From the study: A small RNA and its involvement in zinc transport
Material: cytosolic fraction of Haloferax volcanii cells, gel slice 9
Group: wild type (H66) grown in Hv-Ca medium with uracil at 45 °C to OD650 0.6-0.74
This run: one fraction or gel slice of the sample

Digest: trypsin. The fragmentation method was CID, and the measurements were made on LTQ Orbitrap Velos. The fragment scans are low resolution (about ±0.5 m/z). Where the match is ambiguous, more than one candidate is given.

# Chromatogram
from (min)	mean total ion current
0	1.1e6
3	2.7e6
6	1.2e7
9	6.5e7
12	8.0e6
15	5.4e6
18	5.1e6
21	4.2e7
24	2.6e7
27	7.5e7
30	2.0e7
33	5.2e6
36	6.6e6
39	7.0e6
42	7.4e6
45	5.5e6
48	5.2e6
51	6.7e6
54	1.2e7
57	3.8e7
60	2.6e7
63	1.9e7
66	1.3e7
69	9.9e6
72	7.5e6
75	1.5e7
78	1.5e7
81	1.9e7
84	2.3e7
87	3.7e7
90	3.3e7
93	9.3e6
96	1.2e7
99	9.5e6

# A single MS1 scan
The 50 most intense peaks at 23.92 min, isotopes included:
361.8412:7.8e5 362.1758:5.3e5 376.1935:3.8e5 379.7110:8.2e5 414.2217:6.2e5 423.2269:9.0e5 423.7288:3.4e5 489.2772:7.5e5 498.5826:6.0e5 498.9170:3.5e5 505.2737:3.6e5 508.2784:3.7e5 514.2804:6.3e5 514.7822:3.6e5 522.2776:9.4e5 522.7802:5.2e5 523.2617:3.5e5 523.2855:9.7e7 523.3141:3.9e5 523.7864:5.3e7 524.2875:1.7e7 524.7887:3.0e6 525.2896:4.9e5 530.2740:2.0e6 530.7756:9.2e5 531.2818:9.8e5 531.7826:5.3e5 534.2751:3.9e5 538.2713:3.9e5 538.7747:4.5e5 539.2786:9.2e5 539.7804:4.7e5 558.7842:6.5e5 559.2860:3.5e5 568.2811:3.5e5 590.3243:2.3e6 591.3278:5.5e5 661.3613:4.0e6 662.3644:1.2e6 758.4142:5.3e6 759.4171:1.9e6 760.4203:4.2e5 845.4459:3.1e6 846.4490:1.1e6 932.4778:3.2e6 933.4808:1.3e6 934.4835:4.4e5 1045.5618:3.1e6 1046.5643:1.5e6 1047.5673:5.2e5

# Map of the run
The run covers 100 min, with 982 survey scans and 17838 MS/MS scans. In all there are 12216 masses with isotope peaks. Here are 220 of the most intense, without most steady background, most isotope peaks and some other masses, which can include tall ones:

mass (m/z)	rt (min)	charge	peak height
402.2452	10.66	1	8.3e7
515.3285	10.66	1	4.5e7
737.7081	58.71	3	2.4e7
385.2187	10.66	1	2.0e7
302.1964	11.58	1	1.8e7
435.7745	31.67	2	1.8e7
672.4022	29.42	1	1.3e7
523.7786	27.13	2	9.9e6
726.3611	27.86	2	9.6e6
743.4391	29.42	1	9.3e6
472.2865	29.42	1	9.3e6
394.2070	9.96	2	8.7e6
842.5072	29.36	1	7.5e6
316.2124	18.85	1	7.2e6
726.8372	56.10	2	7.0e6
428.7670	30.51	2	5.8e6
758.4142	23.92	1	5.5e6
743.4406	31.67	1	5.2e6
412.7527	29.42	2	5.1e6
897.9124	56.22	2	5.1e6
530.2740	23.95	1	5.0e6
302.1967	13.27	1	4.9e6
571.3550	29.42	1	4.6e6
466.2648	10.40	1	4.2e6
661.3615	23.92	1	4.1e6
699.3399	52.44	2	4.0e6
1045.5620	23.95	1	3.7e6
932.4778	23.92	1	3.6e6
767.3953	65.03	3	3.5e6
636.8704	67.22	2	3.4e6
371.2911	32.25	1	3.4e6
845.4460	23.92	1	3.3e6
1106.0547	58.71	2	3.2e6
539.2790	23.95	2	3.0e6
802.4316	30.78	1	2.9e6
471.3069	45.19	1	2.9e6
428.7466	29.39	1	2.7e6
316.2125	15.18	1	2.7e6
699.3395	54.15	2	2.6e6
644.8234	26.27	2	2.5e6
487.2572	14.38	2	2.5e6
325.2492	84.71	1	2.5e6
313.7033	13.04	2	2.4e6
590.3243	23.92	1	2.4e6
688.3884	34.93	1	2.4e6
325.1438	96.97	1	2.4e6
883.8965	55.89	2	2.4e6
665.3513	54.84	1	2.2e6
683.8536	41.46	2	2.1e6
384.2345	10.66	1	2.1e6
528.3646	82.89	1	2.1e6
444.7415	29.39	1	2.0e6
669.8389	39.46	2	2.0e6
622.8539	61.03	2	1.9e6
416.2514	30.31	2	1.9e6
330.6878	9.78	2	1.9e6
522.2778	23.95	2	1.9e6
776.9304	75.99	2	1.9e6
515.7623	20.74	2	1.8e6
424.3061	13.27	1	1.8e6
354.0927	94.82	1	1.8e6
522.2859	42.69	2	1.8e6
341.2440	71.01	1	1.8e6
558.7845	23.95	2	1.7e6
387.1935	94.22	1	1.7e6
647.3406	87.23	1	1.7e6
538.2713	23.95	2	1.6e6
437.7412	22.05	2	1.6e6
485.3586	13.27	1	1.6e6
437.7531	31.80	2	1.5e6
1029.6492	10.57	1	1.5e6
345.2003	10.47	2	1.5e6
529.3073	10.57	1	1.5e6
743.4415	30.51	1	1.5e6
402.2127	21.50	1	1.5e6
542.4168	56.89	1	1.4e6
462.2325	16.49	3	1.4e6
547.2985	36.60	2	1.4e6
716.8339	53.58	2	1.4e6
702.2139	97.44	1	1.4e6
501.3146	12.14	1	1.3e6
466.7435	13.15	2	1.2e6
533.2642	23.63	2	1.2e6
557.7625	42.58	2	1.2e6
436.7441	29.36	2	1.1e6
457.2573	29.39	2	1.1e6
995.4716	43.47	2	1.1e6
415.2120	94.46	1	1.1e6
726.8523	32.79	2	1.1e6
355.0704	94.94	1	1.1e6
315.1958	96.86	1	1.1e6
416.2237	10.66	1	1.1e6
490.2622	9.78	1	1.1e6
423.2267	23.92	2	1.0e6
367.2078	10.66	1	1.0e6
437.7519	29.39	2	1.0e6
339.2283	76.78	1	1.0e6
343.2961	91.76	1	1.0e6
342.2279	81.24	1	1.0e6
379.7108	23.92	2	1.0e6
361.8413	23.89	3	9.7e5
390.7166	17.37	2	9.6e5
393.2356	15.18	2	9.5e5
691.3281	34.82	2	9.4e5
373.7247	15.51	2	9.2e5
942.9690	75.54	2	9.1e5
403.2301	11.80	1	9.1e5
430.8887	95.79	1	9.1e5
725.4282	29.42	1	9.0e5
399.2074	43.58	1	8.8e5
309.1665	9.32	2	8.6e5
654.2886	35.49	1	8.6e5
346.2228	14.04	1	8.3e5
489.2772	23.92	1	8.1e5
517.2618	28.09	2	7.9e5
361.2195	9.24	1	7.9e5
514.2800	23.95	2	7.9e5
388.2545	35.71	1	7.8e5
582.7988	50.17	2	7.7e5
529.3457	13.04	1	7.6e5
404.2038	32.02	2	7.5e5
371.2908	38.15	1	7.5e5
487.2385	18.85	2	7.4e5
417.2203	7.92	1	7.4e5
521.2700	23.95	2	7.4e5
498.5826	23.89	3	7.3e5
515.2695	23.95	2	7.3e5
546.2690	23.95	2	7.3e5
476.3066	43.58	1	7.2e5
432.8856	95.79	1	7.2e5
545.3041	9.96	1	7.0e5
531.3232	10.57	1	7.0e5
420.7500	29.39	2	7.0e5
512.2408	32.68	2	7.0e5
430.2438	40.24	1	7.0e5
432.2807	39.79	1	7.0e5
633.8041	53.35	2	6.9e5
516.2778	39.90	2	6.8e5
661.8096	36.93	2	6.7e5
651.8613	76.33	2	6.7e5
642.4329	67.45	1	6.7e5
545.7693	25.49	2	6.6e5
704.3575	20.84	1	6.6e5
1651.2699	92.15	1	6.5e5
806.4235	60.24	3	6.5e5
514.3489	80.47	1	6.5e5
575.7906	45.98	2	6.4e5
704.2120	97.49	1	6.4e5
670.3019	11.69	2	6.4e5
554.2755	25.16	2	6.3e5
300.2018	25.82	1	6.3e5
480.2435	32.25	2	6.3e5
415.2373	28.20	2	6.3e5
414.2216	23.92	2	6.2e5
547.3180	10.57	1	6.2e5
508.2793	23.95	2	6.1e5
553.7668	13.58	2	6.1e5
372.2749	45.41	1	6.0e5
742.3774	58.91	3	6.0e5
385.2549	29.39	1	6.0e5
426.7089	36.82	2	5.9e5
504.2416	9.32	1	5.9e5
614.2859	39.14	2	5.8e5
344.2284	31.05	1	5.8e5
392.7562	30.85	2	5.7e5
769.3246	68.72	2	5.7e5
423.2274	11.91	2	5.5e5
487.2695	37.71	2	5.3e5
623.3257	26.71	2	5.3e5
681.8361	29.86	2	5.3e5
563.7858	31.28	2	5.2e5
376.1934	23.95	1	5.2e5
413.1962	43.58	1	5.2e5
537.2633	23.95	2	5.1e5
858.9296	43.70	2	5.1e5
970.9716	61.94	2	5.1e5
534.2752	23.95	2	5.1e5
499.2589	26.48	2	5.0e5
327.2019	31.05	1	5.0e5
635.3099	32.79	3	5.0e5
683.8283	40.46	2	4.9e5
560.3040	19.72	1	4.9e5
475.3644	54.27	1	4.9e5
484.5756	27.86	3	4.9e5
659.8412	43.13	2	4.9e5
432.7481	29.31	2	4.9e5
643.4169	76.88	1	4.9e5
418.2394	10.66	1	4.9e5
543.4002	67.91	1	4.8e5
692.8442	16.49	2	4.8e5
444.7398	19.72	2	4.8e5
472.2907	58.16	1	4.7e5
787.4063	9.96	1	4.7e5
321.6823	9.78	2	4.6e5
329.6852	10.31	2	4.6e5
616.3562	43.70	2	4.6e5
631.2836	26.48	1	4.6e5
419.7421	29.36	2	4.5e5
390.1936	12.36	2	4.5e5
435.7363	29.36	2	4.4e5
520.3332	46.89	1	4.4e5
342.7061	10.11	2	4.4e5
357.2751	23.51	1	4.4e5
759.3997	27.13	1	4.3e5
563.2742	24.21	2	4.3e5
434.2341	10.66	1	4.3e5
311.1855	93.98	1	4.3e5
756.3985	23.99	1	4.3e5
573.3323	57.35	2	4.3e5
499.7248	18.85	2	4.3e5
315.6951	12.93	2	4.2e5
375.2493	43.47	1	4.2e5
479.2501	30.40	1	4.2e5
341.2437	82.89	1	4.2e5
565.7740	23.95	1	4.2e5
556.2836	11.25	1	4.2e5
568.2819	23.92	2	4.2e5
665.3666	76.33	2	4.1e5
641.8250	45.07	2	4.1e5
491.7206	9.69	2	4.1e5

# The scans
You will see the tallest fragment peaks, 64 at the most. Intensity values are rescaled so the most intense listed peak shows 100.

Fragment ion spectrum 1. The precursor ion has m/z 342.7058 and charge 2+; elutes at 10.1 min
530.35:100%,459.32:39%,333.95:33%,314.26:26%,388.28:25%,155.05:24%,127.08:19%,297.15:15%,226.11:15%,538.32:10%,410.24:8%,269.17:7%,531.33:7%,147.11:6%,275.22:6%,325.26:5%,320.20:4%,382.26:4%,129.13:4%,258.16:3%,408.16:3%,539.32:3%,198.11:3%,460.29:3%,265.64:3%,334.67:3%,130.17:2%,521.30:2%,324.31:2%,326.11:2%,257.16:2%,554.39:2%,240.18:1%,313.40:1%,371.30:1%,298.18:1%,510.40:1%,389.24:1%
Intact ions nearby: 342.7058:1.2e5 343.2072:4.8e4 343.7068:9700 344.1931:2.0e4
Candidate: GPAAIQK [very strong]
Protein: Keratin, type I cytoskeletal 9 (KRT9, P35527, Homo sapiens) (or a close relative), a common contaminant
Marked peaks:
y1 147.11
y2 275.22
y3 388.28
y4 459.32
y5 530.35
y5²⁺ 265.64
y6²⁺ 314.26
b2 155.05
b3 226.11
b4 297.15
b5 410.24
b6 538.32
y1-H2O 129.13
y2-NH3 258.16
b6-NH3 521.30
a2 127.08
a3 198.11
a4 269.17
a5 382.26
precursor-H2O²⁺ 333.95
y3 M+1 389.24
y4 M+1 460.29
y5 M+1 531.33
b6 M+1 539.32

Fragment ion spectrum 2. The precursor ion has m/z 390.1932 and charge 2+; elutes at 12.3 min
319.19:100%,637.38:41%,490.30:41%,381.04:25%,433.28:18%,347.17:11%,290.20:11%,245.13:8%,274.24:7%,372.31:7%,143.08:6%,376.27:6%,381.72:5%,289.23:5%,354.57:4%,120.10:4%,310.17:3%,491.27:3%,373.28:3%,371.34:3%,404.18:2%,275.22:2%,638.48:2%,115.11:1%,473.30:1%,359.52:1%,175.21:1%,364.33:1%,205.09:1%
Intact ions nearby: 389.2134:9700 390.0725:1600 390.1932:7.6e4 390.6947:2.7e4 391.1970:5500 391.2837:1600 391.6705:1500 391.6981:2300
Candidate: AAFGGSGGR [very strong]
Protein: Keratin, type II cytoskeletal 2 epidermal (KRT2, P35908, Homo sapiens) (or a close relative), a common contaminant
Marked peaks:
y1 175.21
y3 289.23
y5 433.28
y6 490.30
y7 637.38
y7²⁺ 319.19
b2 143.08
b3 290.20
b4 347.17
b5 404.18
b6 491.27
y7-H2O²⁺ 310.17
a2 115.11
precursor-H2O²⁺ 381.04
imm. F 120.10
y7 M+1 638.48

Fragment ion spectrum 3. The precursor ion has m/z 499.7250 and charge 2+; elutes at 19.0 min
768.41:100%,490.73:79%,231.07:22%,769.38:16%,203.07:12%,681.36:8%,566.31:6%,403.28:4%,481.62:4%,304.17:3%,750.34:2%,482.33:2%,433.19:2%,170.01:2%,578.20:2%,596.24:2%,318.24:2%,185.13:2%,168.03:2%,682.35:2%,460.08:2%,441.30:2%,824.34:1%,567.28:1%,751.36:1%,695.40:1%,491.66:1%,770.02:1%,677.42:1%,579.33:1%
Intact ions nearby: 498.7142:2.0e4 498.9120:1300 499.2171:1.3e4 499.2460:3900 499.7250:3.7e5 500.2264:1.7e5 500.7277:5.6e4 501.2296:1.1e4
Candidate: TESDYVER [very strong]
Protein: Cytochrome bc complex cytochrome b subunit (FQA18_17560, A0A558G192)
Marked peaks:
y2 304.17
y3 403.28
y4 566.31
y5 681.36
y6 768.41
b2 231.07
b4 433.19
b5 596.24
b7 824.34
y6-H2O 750.34
a2 203.07
precursor-H2O²⁺ 490.73
y4 M+1 567.28
y5 M+1 682.35
y6 M+1 769.38

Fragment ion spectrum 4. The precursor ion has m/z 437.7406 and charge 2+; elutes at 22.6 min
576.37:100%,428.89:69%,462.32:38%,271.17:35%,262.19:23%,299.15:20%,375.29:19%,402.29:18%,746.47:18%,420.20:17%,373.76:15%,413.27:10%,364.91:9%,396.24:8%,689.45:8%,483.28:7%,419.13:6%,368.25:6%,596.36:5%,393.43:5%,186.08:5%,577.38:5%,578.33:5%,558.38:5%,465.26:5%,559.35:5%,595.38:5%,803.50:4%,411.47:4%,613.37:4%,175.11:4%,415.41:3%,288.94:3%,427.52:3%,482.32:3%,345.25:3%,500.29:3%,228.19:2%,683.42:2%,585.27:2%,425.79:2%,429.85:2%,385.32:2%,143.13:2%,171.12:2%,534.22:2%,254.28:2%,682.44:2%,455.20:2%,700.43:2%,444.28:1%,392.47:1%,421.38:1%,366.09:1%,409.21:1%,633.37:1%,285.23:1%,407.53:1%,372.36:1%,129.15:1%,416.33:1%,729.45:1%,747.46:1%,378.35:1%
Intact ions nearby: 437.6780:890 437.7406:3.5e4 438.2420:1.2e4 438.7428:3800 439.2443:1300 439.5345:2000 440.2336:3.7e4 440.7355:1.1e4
Candidate: AGGLNSLSR [very strong]
Protein: Small ribosomal subunit protein uS5 (rps5, A0A8T5BXG0)
Marked peaks:
y1 175.11
y2 262.19
y3 375.29
y4 462.32
y5 576.37
y6 689.45
y6²⁺ 345.25
y7 746.47
y7²⁺ 373.76
y8 803.50
y8²⁺ 402.29
b3 186.08
b4 299.15
b5 413.27
b6 500.29
b7 613.37
b8 700.43
y5-H2O 558.38
y7-H2O²⁺ 364.91
b5-NH3 396.24
b6-H2O 482.32
b6-NH3 483.28
b7-H2O 595.38
b7-NH3 596.36
b8-NH3 683.42
precursor-H2O²⁺ 428.89
y5 M+1 577.38
y7 M+1 747.46

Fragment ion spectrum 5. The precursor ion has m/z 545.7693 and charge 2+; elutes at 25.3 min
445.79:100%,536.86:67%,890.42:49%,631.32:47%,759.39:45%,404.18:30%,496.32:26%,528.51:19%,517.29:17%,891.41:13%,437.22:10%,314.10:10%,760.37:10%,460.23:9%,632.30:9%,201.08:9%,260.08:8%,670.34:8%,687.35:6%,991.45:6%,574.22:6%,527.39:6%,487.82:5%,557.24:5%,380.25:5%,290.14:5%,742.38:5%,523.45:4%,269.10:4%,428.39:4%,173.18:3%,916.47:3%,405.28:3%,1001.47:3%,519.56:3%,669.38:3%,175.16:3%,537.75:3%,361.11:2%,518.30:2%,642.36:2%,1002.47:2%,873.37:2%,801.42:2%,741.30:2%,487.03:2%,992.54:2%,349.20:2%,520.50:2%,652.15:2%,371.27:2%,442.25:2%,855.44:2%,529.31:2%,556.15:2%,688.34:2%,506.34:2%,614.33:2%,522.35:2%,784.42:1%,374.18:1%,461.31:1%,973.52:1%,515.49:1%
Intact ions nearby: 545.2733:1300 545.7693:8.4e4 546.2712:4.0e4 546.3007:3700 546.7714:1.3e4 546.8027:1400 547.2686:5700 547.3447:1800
Candidate: VTMQNLNDR [very strong]
Protein: Keratin, type I cytoskeletal 10 (KRT10, P13645, Homo sapiens) (or a close relative), a common contaminant
Marked peaks:
y1 175.16
y2 290.14
y3 404.18
y4 517.29
y5 631.32
y6 759.39
y6²⁺ 380.25
y7 890.42
y7²⁺ 445.79
y8 991.45
y8²⁺ 496.32
b2 201.08
b4 460.23
b5 574.22
b6 687.35
b7 801.42
b8 916.47
y6-H2O 741.30
y6-NH3 742.38
y7-NH3 873.37
b3-H2O 314.10
b4-H2O 442.25
b5-NH3 557.24
b6-H2O 669.38
b6-NH3 670.34
a2 173.18
precursor-H2O²⁺ 536.86
y3 M+1 405.28
b4 M+1 461.31
y4 M+1 518.30
y5 M+1 632.30
b6 M+1 688.34
y6 M+1 760.37
y7 M+1 891.41
y8 M+1 992.54

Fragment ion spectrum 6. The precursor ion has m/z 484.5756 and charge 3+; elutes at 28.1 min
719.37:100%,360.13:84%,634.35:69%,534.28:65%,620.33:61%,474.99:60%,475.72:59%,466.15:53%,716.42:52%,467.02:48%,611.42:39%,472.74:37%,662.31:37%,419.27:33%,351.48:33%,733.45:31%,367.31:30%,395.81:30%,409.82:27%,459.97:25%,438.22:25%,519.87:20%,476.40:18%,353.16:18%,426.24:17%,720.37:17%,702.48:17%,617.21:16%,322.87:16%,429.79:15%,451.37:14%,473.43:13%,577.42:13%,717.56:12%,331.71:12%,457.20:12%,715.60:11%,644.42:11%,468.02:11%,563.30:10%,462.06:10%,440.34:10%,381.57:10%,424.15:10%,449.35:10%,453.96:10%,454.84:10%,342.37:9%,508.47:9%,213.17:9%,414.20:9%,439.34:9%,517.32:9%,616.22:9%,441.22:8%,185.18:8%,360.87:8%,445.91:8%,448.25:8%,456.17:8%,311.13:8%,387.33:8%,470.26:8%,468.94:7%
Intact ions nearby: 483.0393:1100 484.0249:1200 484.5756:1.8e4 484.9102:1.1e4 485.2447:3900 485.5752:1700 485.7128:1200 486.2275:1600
Candidate: VLNSYGVGQDGSQK [very strong]
Protein: Large ribosomal subunit protein eL15 (rpl15e, A0A558GDC4)
Marked peaks:
y4 419.27
y5 534.28
y6 662.31
y7 719.37
y7²⁺ 360.13
y8²⁺ 409.82
y9²⁺ 438.22
y10²⁺ 519.87
y11²⁺ 563.30
y12²⁺ 620.33
b2 213.17
b4 414.20
b5 577.42
b6 634.35
b7 733.45
b7²⁺ 367.31
b8²⁺ 395.81
b9²⁺ 459.97
a2 185.18
b10²⁺ or y5-NH3 517.32
y7 M+1 720.37

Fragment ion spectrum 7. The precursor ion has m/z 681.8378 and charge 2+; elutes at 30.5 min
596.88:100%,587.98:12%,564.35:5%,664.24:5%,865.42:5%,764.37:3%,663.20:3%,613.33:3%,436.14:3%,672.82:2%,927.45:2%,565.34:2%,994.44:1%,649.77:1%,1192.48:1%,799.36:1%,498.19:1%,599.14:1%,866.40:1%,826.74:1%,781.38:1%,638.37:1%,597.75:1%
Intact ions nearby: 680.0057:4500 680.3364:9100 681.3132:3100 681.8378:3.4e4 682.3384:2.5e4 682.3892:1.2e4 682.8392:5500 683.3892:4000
Candidate: GIPTETSIQNM[Oxidation]R [very strong]
Protein: Uncharacterized protein (JK351_19775, A0A8T5CJA7)
Marked peaks:
y3 436.14
y4 564.35
y6 764.37
y7 865.42
y10²⁺ 596.88
b5 498.19
b8 799.36
b9 927.45
y10-H2O²⁺ 587.98
b8-H2O 781.38
precursor-H2O²⁺ 672.82
y4 M+1 565.34
y7 M+1 866.40

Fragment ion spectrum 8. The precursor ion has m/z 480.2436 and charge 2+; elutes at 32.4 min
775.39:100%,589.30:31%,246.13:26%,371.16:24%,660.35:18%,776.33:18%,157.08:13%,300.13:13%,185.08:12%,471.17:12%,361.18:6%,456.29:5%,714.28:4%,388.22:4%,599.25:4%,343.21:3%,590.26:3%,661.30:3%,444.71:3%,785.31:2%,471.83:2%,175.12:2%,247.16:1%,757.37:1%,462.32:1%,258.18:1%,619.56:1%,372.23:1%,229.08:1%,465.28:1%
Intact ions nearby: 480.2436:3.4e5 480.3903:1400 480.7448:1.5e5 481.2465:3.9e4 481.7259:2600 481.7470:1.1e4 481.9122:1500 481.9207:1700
Candidate: AIDALDDAR [very strong]
Protein: Uncharacterized protein (JK351_10455, A0A8T5CBN0)
Marked peaks:
y1 175.12
y2 246.13
y3 361.18
y5 589.30
y6 660.35
y7 775.39
y7²⁺ 388.22
y8²⁺ 444.71
b2 185.08
b3 300.13
b4 371.16
b6 599.25
b7 714.28
b8 785.31
a5 456.29
a2 or y1-H2O 157.08
precursor-H2O²⁺ 471.17
b4 M+1 372.23
y5 M+1 590.26
y6 M+1 661.30
y7 M+1 776.33

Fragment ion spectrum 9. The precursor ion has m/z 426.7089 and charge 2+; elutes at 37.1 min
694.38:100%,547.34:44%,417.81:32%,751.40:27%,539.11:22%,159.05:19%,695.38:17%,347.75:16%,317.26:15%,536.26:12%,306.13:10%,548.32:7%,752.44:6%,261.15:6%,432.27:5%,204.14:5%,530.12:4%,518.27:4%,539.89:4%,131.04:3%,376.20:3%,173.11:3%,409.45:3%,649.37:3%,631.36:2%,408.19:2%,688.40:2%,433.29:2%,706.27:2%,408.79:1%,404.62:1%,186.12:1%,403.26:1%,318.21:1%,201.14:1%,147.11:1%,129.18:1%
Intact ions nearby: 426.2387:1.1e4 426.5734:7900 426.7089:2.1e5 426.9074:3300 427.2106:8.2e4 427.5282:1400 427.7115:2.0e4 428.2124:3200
Candidate: TGFDDLGK [very strong]
Protein: Uncharacterized protein HVO_1289 (HVO_1289, D4GXC5)
Marked peaks:
y1 147.11
y2 204.14
y3 317.26
y4 432.27
y5 547.34
y6 694.38
y6²⁺ 347.75
y7 751.40
y7²⁺ 376.20
b2 159.05
b3 306.13
b5 536.26
b6 649.37
b5-H2O 518.27
b6-H2O 631.36
a2 131.04
precursor-H2O²⁺ 417.81
y4 M+1 433.29
y5 M+1 548.32
y6 M+1 695.38
y7 M+1 752.44

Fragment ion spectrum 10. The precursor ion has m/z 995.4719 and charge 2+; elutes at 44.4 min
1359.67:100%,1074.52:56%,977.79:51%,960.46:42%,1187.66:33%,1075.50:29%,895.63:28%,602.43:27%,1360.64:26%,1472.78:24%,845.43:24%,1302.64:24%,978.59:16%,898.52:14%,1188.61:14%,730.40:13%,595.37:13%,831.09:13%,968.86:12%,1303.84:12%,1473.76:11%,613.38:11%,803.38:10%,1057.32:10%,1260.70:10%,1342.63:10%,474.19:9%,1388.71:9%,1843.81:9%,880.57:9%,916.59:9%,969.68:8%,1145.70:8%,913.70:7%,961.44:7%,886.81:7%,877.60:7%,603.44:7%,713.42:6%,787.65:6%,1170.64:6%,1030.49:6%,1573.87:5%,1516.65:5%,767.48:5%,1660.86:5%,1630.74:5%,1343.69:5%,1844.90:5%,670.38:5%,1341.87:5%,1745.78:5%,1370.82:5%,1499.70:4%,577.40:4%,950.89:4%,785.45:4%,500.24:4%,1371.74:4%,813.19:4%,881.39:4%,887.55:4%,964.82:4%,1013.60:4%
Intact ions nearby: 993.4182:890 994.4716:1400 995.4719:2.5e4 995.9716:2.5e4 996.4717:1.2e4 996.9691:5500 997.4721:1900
Candidate: TVESTLGDLNDDQGANNVK [very strong]
Protein: Small ribosomal subunit protein eS1 (rps3ae, A0A8T5CTT4)
Marked peaks:
y4 474.19
y6 602.43
y7 730.40
y8 845.43
y9 960.46
y10 1074.52
y11 1187.66
y12 1302.64
y13 1359.67
y14 1472.78
y15 1573.87
y15²⁺ 787.65
y16 1660.86
y16²⁺ 831.09
y17²⁺ 895.63
b8 803.38
b9 916.59
b10 1030.49
b11 1145.70
b12 1260.70
b13 1388.71
b15 1516.65
b16 1630.74
b18 1843.81
y7-NH3 713.42
y11-NH3 1170.64
y13-NH3 1342.63
b5-H2O 500.24
b6-H2O 613.38
b7-H2O 670.38
b8-H2O 785.45
b9-H2O 898.52
b10-NH3 1013.60
b15-NH3 1499.70
y9 M+1 961.44
y10 M+1 1075.50
y11 M+1 1188.61
y12 M+1 1303.84
y13-NH3 M+1 1343.69
y13 M+1 1360.64
y14 M+1 1473.76
b18 M+1 1844.90

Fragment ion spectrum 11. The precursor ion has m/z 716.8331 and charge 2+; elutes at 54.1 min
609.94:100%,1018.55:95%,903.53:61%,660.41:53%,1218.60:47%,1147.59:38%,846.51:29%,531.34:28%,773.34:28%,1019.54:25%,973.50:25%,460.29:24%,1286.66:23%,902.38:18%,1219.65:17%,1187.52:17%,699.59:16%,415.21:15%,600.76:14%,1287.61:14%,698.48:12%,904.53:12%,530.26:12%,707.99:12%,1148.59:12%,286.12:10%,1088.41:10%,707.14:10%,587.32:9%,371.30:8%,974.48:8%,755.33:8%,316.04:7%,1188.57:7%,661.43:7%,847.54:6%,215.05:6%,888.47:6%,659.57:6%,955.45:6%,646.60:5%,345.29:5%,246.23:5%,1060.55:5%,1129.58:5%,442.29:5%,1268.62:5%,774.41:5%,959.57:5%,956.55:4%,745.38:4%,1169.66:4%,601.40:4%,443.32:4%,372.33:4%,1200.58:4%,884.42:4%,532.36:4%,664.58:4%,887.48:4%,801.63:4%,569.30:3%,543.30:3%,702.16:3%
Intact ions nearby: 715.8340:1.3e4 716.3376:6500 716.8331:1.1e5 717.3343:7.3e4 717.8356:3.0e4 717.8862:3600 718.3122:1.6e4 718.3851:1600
Candidate: DVAEDGWEADVVK [very strong]
Protein: Large ribosomal subunit protein uL15 (rpl15, A0A6C0UYD0)
Marked peaks:
y2 246.23
y3 345.29
y4 460.29
y5 531.34
y6 660.41
y7 846.51
y8 903.53
y9 1018.55
y10 1147.59
y11 1218.60
y11²⁺ 609.94
y12²⁺ 659.57
b2 215.05
b3 286.12
b4 415.21
b5 530.26
b6 587.32
b7 773.34
b8 902.38
b9 973.50
b10 1088.41
b11 1187.52
b12 1286.66
y4-H2O 442.29
y10-H2O 1129.58
y11-H2O 1200.58
b6-H2O 569.30
b7-H2O 755.33
b8-H2O 884.42
b9-H2O 955.45
b11-H2O 1169.66
b12-H2O 1268.62
a7 745.38
a10 1060.55
precursor-H2O²⁺ 707.99
y5 M+1 532.36
y6 M+1 661.43
b7 M+1 774.41
y7 M+1 847.54
y8 M+1 904.53
b9 M+1 974.48
y9 M+1 1019.54
y10 M+1 1148.59
b11 M+1 1188.57
y11 M+1 1219.65
b12 M+1 1287.61

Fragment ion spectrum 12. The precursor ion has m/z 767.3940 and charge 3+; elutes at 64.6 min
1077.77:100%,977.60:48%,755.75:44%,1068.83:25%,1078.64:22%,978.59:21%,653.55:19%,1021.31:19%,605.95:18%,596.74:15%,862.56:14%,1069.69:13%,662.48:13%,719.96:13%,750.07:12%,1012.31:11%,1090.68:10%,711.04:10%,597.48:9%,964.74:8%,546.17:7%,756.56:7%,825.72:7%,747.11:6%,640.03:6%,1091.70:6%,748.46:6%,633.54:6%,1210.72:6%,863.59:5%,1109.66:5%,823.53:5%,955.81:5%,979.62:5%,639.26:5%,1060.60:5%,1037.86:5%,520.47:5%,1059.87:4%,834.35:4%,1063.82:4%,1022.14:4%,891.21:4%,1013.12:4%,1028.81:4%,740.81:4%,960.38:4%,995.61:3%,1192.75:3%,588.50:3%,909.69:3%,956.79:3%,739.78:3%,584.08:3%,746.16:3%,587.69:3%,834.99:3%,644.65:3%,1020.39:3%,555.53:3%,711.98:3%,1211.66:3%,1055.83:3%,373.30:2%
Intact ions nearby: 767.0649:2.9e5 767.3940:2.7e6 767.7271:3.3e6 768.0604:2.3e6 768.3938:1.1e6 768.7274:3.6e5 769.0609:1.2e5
Candidate: IITHPNFN[Deamidated]GNTLDNDIM[Oxidation]LIK [strong]; IITHPNFNGN[Deamidated]TLDNDIM[Oxidation]LIK [very weak]
Localization is not certain.
Protein: Trypsin (P00761, Sus scrofa), a common contaminant
Marked peaks (top candidate):
y3 373.30
y4 520.47
y5 633.54
y6 748.46
y7 862.56
y8 977.60
y9 1090.68
b7 823.53
b9 995.61
b10 1109.66
b10²⁺ 555.53
b11 1210.72
b11²⁺ 605.95
b12²⁺ 662.48
b13²⁺ 719.96
b16²⁺ 891.21
b17²⁺ 964.74
b18²⁺ 1021.31
b19²⁺ 1077.77
b13-H2O²⁺ 711.04
b18-H2O²⁺ 1012.31
b19-H2O²⁺ 1068.83
y10²⁺ or b11-H2O²⁺ 596.74
y11²⁺ or b12-H2O²⁺ 653.55
y7 M+1 863.59
y8 M+1 978.59
b11 M+1 1211.66

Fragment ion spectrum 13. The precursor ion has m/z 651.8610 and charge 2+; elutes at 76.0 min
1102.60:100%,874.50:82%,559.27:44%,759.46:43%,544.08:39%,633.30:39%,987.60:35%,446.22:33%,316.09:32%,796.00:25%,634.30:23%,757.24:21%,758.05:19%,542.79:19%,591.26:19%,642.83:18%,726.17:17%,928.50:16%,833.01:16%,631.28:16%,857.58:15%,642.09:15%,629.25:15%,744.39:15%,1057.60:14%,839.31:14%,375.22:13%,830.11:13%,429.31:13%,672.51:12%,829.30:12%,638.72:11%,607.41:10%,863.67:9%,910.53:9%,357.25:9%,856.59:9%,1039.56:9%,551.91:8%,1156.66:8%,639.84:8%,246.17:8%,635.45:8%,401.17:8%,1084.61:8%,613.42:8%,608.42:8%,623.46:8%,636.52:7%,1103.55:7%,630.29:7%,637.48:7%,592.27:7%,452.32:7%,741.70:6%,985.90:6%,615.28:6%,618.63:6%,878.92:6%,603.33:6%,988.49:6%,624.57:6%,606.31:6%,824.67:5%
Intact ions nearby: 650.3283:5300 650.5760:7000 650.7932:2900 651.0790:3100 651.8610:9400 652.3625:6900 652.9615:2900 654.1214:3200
Candidate: SLDLDSIIAEVK [very strong]
Protein: Keratin, type II cytoskeletal 1 (KRT1, P04264, Homo sapiens) (or a close relative), a common contaminant
Marked peaks:
y2 246.17
y3 375.22
y4 446.22
y5 559.27
y6 672.51
y7 759.46
y8 874.50
y9 987.60
y10 1102.60
y10²⁺ 551.91
b3 316.09
b4 429.31
b5 544.08
b6 631.28
b7 744.39
b9 928.50
b10 1057.60
b11 1156.66
y3-H2O 357.25
y10-H2O 1084.61
b6-H2O 613.42
b9-H2O 910.53
b10-H2O 1039.56
a4 401.17
a6 603.33
precursor-H2O²⁺ 642.83
y9 M+1 988.49
y10 M+1 1103.55

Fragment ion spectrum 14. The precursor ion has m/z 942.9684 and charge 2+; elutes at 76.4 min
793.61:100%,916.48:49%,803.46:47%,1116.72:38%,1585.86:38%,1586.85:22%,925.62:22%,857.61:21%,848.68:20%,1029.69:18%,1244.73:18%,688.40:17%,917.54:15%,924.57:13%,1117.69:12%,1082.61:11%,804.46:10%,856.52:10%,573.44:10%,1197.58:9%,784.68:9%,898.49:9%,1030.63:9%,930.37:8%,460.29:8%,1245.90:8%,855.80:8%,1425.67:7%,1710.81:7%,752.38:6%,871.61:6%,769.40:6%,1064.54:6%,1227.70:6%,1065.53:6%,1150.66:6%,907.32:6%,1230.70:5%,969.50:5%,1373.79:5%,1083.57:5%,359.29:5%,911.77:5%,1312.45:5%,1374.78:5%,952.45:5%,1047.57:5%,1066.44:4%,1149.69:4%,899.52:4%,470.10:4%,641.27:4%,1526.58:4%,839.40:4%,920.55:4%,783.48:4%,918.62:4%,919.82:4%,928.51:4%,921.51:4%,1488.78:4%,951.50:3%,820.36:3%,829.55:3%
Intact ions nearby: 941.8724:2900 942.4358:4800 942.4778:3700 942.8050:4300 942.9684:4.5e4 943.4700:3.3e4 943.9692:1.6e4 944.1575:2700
Candidate: GNQPDEQSLIDDLTALR [very strong]
Protein: SCO family protein (JK351_00670, A0A8T5CHB2)
Marked peaks:
y3 359.29
y4 460.29
y5 573.44
y6 688.40
y7 803.46
y8 916.48
y9 1029.69
y10 1116.72
y11 1244.73
y12 1373.79
y13 1488.78
y14 1585.86
y14²⁺ 793.61
y15²⁺ 857.61
b6 641.27
b7 769.40
b8 856.52
b9 969.50
b10 1082.61
b11 1197.58
b13 1425.67
b16 1710.81
y8-H2O 898.49
y11-NH3 1227.70
y14-H2O²⁺ 784.68
y15-H2O²⁺ 848.68
b7-NH3 752.38
b8-NH3 839.40
b9-H2O 951.50
b9-NH3 952.45
b10-H2O 1064.54
y7 M+1 804.46
y8 M+1 917.54
y9 M+1 1030.63
b10 M+1 1083.57
y10 M+1 1117.69
y11 M+1 1245.90
y12 M+1 1374.78
y14 M+1 1586.85

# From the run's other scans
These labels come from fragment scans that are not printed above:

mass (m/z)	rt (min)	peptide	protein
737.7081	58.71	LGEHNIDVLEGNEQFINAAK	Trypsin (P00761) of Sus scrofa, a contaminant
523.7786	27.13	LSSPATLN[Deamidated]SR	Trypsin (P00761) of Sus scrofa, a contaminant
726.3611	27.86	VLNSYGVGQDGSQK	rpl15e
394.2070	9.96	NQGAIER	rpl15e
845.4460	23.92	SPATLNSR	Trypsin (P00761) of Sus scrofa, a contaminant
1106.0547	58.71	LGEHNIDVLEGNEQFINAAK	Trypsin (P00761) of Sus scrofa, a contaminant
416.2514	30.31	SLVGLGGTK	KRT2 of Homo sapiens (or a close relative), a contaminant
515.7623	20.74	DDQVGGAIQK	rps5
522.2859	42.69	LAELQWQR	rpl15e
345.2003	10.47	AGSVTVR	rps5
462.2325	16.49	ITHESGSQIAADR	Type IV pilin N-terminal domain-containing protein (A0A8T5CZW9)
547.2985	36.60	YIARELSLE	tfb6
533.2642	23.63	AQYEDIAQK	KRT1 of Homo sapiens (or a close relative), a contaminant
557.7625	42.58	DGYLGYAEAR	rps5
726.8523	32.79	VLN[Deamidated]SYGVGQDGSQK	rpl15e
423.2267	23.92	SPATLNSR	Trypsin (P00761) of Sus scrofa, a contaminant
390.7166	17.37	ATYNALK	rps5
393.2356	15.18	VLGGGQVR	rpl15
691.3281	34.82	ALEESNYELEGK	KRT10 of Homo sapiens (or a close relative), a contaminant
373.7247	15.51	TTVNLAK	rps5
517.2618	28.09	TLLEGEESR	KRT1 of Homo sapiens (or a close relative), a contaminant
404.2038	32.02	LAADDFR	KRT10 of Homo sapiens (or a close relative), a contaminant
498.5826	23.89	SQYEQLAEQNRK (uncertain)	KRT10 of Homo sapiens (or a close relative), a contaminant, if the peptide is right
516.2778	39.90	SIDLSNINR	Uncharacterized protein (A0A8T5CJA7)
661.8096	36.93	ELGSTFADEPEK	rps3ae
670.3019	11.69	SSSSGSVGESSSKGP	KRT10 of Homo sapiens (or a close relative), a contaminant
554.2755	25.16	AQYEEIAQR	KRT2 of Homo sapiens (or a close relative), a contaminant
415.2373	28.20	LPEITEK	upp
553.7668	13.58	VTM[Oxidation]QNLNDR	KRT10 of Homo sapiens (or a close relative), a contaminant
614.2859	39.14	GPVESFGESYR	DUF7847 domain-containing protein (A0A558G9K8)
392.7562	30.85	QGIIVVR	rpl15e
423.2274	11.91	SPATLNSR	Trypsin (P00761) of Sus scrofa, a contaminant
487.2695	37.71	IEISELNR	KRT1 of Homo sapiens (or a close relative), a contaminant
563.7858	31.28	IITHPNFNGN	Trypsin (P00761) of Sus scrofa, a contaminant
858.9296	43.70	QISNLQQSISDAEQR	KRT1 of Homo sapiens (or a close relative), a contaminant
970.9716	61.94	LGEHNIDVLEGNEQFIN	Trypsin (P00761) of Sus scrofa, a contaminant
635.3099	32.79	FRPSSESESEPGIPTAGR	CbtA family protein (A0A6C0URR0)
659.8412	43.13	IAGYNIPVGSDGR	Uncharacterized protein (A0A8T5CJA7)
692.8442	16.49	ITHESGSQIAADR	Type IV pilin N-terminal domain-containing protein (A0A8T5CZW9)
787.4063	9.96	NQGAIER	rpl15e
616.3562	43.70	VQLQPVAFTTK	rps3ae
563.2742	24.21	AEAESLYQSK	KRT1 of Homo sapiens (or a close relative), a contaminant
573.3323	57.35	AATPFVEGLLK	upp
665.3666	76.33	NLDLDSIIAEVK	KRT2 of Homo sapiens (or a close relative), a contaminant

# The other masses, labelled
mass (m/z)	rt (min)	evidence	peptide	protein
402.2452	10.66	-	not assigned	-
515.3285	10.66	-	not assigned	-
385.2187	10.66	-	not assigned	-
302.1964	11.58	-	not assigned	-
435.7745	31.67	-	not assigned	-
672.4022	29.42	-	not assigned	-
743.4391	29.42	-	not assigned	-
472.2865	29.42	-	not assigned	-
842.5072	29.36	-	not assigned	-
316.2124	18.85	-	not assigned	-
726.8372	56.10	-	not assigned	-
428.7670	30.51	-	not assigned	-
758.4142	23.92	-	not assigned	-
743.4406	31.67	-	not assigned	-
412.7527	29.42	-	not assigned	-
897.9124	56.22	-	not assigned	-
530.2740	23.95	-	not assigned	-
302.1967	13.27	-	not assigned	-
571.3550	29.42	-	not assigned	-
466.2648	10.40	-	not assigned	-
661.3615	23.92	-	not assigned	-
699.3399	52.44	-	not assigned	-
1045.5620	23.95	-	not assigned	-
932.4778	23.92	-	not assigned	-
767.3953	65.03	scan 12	IITHPNFN[Deamidated]GNTLDNDIM[Oxidation]LIK (site uncertain)	Trypsin (P00761) of Sus scrofa, a contaminant
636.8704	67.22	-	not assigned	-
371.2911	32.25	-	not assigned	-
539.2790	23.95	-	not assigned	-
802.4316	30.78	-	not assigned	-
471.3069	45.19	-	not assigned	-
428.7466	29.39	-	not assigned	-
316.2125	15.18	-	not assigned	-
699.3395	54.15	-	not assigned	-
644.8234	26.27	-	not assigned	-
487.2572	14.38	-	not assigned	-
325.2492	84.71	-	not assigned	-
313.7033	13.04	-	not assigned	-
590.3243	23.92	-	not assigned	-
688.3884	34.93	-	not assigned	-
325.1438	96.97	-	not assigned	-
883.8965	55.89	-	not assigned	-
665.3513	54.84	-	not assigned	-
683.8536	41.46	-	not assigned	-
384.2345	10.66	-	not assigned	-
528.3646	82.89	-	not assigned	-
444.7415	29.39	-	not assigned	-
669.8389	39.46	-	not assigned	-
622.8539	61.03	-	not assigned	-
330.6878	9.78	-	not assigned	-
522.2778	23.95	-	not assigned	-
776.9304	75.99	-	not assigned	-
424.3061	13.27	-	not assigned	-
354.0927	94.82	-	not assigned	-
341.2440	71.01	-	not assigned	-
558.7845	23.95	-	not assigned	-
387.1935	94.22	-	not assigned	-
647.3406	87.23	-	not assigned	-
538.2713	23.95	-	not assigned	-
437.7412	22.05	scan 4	AGGLNSLSR	rps5
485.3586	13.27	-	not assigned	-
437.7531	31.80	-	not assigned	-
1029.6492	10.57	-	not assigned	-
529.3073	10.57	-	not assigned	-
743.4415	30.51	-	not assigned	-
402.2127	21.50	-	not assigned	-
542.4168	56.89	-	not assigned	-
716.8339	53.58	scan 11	DVAEDGWEADVVK	rpl15
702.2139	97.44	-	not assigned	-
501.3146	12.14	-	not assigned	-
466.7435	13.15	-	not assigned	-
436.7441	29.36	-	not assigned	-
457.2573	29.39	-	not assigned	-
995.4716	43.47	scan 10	TVESTLGDLNDDQGANNVK	rps3ae
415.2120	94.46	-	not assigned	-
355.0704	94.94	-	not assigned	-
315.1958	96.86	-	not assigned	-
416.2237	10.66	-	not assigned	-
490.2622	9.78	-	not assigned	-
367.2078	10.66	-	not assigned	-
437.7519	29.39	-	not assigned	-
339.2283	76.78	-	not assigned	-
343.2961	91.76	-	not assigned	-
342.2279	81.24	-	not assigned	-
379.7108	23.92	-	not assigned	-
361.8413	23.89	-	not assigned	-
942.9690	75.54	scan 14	GNQPDEQSLIDDLTALR	SCO family protein (A0A8T5CHB2)
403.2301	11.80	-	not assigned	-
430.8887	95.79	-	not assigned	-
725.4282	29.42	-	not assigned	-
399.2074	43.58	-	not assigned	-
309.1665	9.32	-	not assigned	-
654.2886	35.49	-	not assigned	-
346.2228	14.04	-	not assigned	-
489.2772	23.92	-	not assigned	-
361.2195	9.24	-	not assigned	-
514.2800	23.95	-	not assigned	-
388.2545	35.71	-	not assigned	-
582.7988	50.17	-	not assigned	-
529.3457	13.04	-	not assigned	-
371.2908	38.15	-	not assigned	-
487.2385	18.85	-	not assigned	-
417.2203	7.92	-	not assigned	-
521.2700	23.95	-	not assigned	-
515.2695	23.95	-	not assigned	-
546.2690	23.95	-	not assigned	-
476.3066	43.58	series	likely an ethoxylated polymer, in a series with steps of C2H4O	-
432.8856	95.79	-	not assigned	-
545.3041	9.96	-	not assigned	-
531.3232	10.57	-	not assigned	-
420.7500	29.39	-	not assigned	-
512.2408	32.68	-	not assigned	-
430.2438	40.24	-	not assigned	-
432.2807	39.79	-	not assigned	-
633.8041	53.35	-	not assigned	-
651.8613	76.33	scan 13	SLDLDSIIAEVK	KRT1 of Homo sapiens (or a close relative), a contaminant
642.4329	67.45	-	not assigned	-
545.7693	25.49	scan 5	VTMQNLNDR	KRT10 of Homo sapiens (or a close relative), a contaminant
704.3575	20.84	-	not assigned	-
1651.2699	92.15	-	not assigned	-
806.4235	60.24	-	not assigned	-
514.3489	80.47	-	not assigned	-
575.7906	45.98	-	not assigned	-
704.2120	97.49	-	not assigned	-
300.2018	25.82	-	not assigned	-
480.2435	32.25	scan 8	AIDALDDAR	Uncharacterized protein (A0A8T5CBN0)
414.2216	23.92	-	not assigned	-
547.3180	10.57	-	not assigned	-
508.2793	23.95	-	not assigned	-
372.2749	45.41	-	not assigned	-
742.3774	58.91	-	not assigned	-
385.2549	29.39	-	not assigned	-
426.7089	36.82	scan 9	TGFDDLGK	HVO_1289
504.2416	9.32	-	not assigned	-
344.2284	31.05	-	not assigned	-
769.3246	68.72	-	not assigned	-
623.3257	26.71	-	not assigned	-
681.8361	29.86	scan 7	GIPTETSIQNM[Oxidation]R	Uncharacterized protein (A0A8T5CJA7)
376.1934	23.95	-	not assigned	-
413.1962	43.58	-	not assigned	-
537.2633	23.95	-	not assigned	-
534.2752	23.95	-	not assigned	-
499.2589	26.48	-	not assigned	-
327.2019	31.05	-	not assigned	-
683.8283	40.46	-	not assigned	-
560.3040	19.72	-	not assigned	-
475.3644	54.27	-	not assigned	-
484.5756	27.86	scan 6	VLNSYGVGQDGSQK	rpl15e
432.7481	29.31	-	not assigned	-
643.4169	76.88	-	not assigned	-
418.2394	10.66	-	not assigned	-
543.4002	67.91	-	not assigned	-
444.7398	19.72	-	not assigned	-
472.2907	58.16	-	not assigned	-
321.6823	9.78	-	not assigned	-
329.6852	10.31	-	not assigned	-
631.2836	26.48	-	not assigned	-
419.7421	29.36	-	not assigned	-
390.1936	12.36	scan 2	AAFGGSGGR	KRT2 of Homo sapiens (or a close relative), a contaminant
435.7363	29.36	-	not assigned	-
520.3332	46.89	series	likely an ethoxylated polymer, in a series with steps of C2H4O	-
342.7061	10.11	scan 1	GPAAIQK	KRT9 of Homo sapiens (or a close relative), a contaminant
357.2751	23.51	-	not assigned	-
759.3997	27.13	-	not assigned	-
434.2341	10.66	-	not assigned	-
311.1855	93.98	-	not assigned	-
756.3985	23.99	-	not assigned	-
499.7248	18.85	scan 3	TESDYVER	Cytochrome bc complex cytochrome b subunit (A0A558G192)
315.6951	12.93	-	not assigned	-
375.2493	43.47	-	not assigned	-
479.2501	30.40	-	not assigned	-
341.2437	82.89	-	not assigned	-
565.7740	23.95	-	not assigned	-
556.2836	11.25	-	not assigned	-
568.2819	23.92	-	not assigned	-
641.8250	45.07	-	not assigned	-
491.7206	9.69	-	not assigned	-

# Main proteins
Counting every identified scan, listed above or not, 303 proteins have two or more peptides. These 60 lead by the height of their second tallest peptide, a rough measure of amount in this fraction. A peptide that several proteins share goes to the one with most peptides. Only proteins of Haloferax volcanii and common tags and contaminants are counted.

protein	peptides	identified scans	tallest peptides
Trypsin (P00761, Sus scrofa), a common contaminant	32	661	9.7e7 8.4e7 2.4e7
Large ribosomal subunit protein eL15 (rpl15e, A0A558GDC4)	14	66	9.6e6 8.7e6 1.9e6
Small ribosomal subunit protein uS5 (rps5, A0A8T5BXG0)	11	58	1.8e6 1.6e6 1.5e6
Keratin, type II cytoskeletal 1 (KRT1, P04264, Homo sapiens), a common contaminant	43	217	1.4e6 1.3e6 1.2e6
Keratin, type II cytoskeletal 2 epidermal (KRT2, P35908, Homo sapiens), a common contaminant	38	189	1.9e6 9.7e5 6.3e5
Large ribosomal subunit protein uL15 (rpl15, A0A6C0UYD0)	8	88	1.4e6 9.5e5 3.3e5
Keratin, type I cytoskeletal 10 (KRT10, P13645, Homo sapiens), a common contaminant	33	205	9.4e5 7.5e5 7.3e5
Small ribosomal subunit protein eS1 (rps3ae, A0A8T5CTT4)	16	80	1.1e6 6.7e5 4.6e5
Uncharacterized protein (JK351_19775, A0A8T5CJA7)	13	76	6.8e5 5.3e5 4.9e5
Uracil phosphoribosyltransferase (upp, A0A558GEF9)	11	101	6.3e5 4.3e5 1.8e5
Keratin, type I cytoskeletal 9 (KRT9, P35527, Homo sapiens), a common contaminant	23	126	4.4e5 3.3e5 3.2e5
DUF2110 family protein (FQA18_16215, A0A558G791)	4	7	3.2e5 3.2e5 3.0e5
Type IV pilin N-terminal domain-containing protein (JK351_10340, A0A8T5CZW9)	5	92	1.4e6 3.0e5 5.7e4
DUF7847 domain-containing protein (FQA18_11845, A0A558G9K8)	3	19	5.8e5 2.6e5 2.0e5
Uncharacterized protein (JK351_10455, A0A8T5CBN0)	3	7	6.3e5 2.3e5 2000
Rrf2 family transcriptional regulator (JK351_09405, A0A8T5CXZ1)	9	27	2.3e5 2.2e5 1.6e5
IMP cyclohydrolase (purO, A0A8T5CWI1)	8	68	2.6e5 2.0e5 9.2e4
Protein-export membrane protein SecF (secF, D4GTK4)	3	11	3.9e5 2.0e5 1.9e5
Cytochrome bc complex cytochrome b subunit (FQA18_17560, A0A558G192)	9	53	4.3e5 1.9e5 1.8e5
CbtA family protein (G3A49_06865, A0A6C0URR0)	3	34	5.0e5 1.8e5 9400
Large ribosomal subunit protein uL11 (rpl11, P41200)	3	9	1.9e5 1.8e5 7400
Small ribosomal subunit protein uS7 (rps7, A0A8T5C136)	10	33	3.3e5 1.7e5 1.7e5
Translation initiation factor IF-2 subunit beta (JK351_08195, A0A8T5CAQ3)	11	24	1.7e5 1.7e5 6.6e4
acetyl-CoA C-acyltransferase (JK351_12585, A0A8T5CQA1)	9	23	2.8e5 1.6e5 1.6e5
IclR family transcriptional regulator (JK351_03295, A0A8T5BYD9)	10	25	1.9e5 1.5e5 1.1e5
DNA repair and recombination protein RadA (radA, Q48328)	11	64	2.0e5 1.4e5 1.2e5
ABC transporter ATP-binding protein (FQA18_08120, A0A558GBL3)	7	26	1.9e5 1.4e5 1.4e5
SCO family protein (JK351_00670, A0A8T5CHB2)	5	15	9.1e5 1.4e5 2.1e4
DsbA family protein (JK351_00690, A0A8T5CTJ4)	4	15	1.4e5 1.4e5 2.5e4
Probable cobalt-precorrin-6B C(15)-methyltransferase (decarboxylating) (cbiT, A0A384L292)	8	54	2.2e5 1.3e5 1.0e5
HGPRTase-like protein 1 (HVO_1072, D4GVR1)	5	22	2.4e5 1.3e5 2.7e4
Cell surface glycoprotein (csg, P25062)	5	155	1.5e5 1.2e5 3.1e4
Glycine zipper family protein (JK351_18780, A0A8T5C5V1)	9	59	3.9e5 1.2e5 9.8e4
DNA repair and recombination protein RadB (radB, A0A6C0UUY7)	6	18	3.8e5 1.2e5 1.1e5
IclR family transcriptional regulator (JK351_18275, A0A8T5C5C4)	9	15	2.1e5 1.2e5 8.2e4
Keratin, type II cytoskeletal 5 (KRT5, P13647, Homo sapiens), a common contaminant	19	34	1.1e5 1.1e5 1.1e5
2Fe-2S iron-sulfur cluster binding domain-containing protein (FQA18_11790, A0A6C0UUF3)	4	26	3.2e5 1.1e5 8.5e4
Class I SAM-dependent methyltransferase (JK351_13645, A0A8T5D0E9)	13	23	1.9e5 1.1e5 3.2e4
A-type ATP synthase subunit I (FQA18_05205, A0A6C0UN68)	6	27	1.8e5 1.0e5 9.7e4
Cobalamin biosynthesis protein (JK351_03010, A0A8T5BVJ6)	6	18	1.5e5 1.0e5 9.6e4
Beta-lactamase domain protein (JK351_02025, A0A8T5CU79)	5	12	1.6e5 1.0e5 6.2e4
Divalent metal cation transporter (mntH, A0A6C0V0V7)	3	12	1.6e5 9.9e4 1.1e4
Phosphoribosylformylglycinamidine synthase subunit PurQ (purQ, A0A558G9B9)	3	5	1.0e5 9.9e4 3.4e4
Circ1 (JK351_00520, C7DU18)	6	18	1.1e5 9.8e4 4.5e4
DUF7847 domain-containing protein (G3A49_06510, A0A6C0UQQ0)	3	6	1.2e5 9.7e4 1.6e4
Peptidase (JK351_05745, A0A8T5C1N6)	6	13	1.2e5 9.5e4 7.7e4
ABC transporter permease (JK351_03135, A0A8T5CIM8)	5	17	1.7e5 9.2e4 7.9e4
Transcriptional regulator GfcR (gfcR, Q8NKQ2)	7	12	2.0e5 9.2e4 8.2e4
Hexuronic acid methyltransferase AglP (aglP, D4GYG5)	15	47	1.2e5 8.5e4 8.0e4
2-ketoglutarate ferredoxin oxidoreductase subunit beta (G3A49_09720, A0A6C0UZH6)	7	38	1.9e5 8.5e4 4.2e4
Large ribosomal subunit protein eL32 (FQA18_18285, A0A558FWI8)	6	14	1.9e5 8.3e4 7.3e4
Large ribosomal subunit protein uL18 (rpl18, P50563)	3	9	3.2e5 8.1e4 4.0e4
ABC transporter permease (JK351_11670, A0A8T5CD06)	3	8	1.8e5 7.8e4 6.2e4
Thermosome subunit 1 (cct1, O30561)	20	141	9.2e4 7.7e4 5.0e4
Elongation factor 1-alpha (tuf, A0A6C0USX6)	11	107	9.3e4 7.5e4 6.7e4
SDR family oxidoreductase (JK351_03795, A0A8T5CIZ1)	8	11	1.8e5 7.5e4 4.1e4
Vitamin B12-dependent ribonucleotide reductase (JK351_13515, A0A8T5CFG5)	17	144	9.1e4 7.1e4 5.7e4
Precorrin-8X methylmutase (JK351_02980, A0A8T5CIH3)	8	26	1.8e5 6.8e4 5.3e4
Type IV pilin N-terminal domain-containing protein (JK351_09100, A0A8T5C1W6)	4	28	7.4e4 6.6e4 7700
Dihydroxyacetone kinase subunit DhaK (dhaK, A0A8T5CY34)	8	19	7.6e4 6.6e4 5.9e4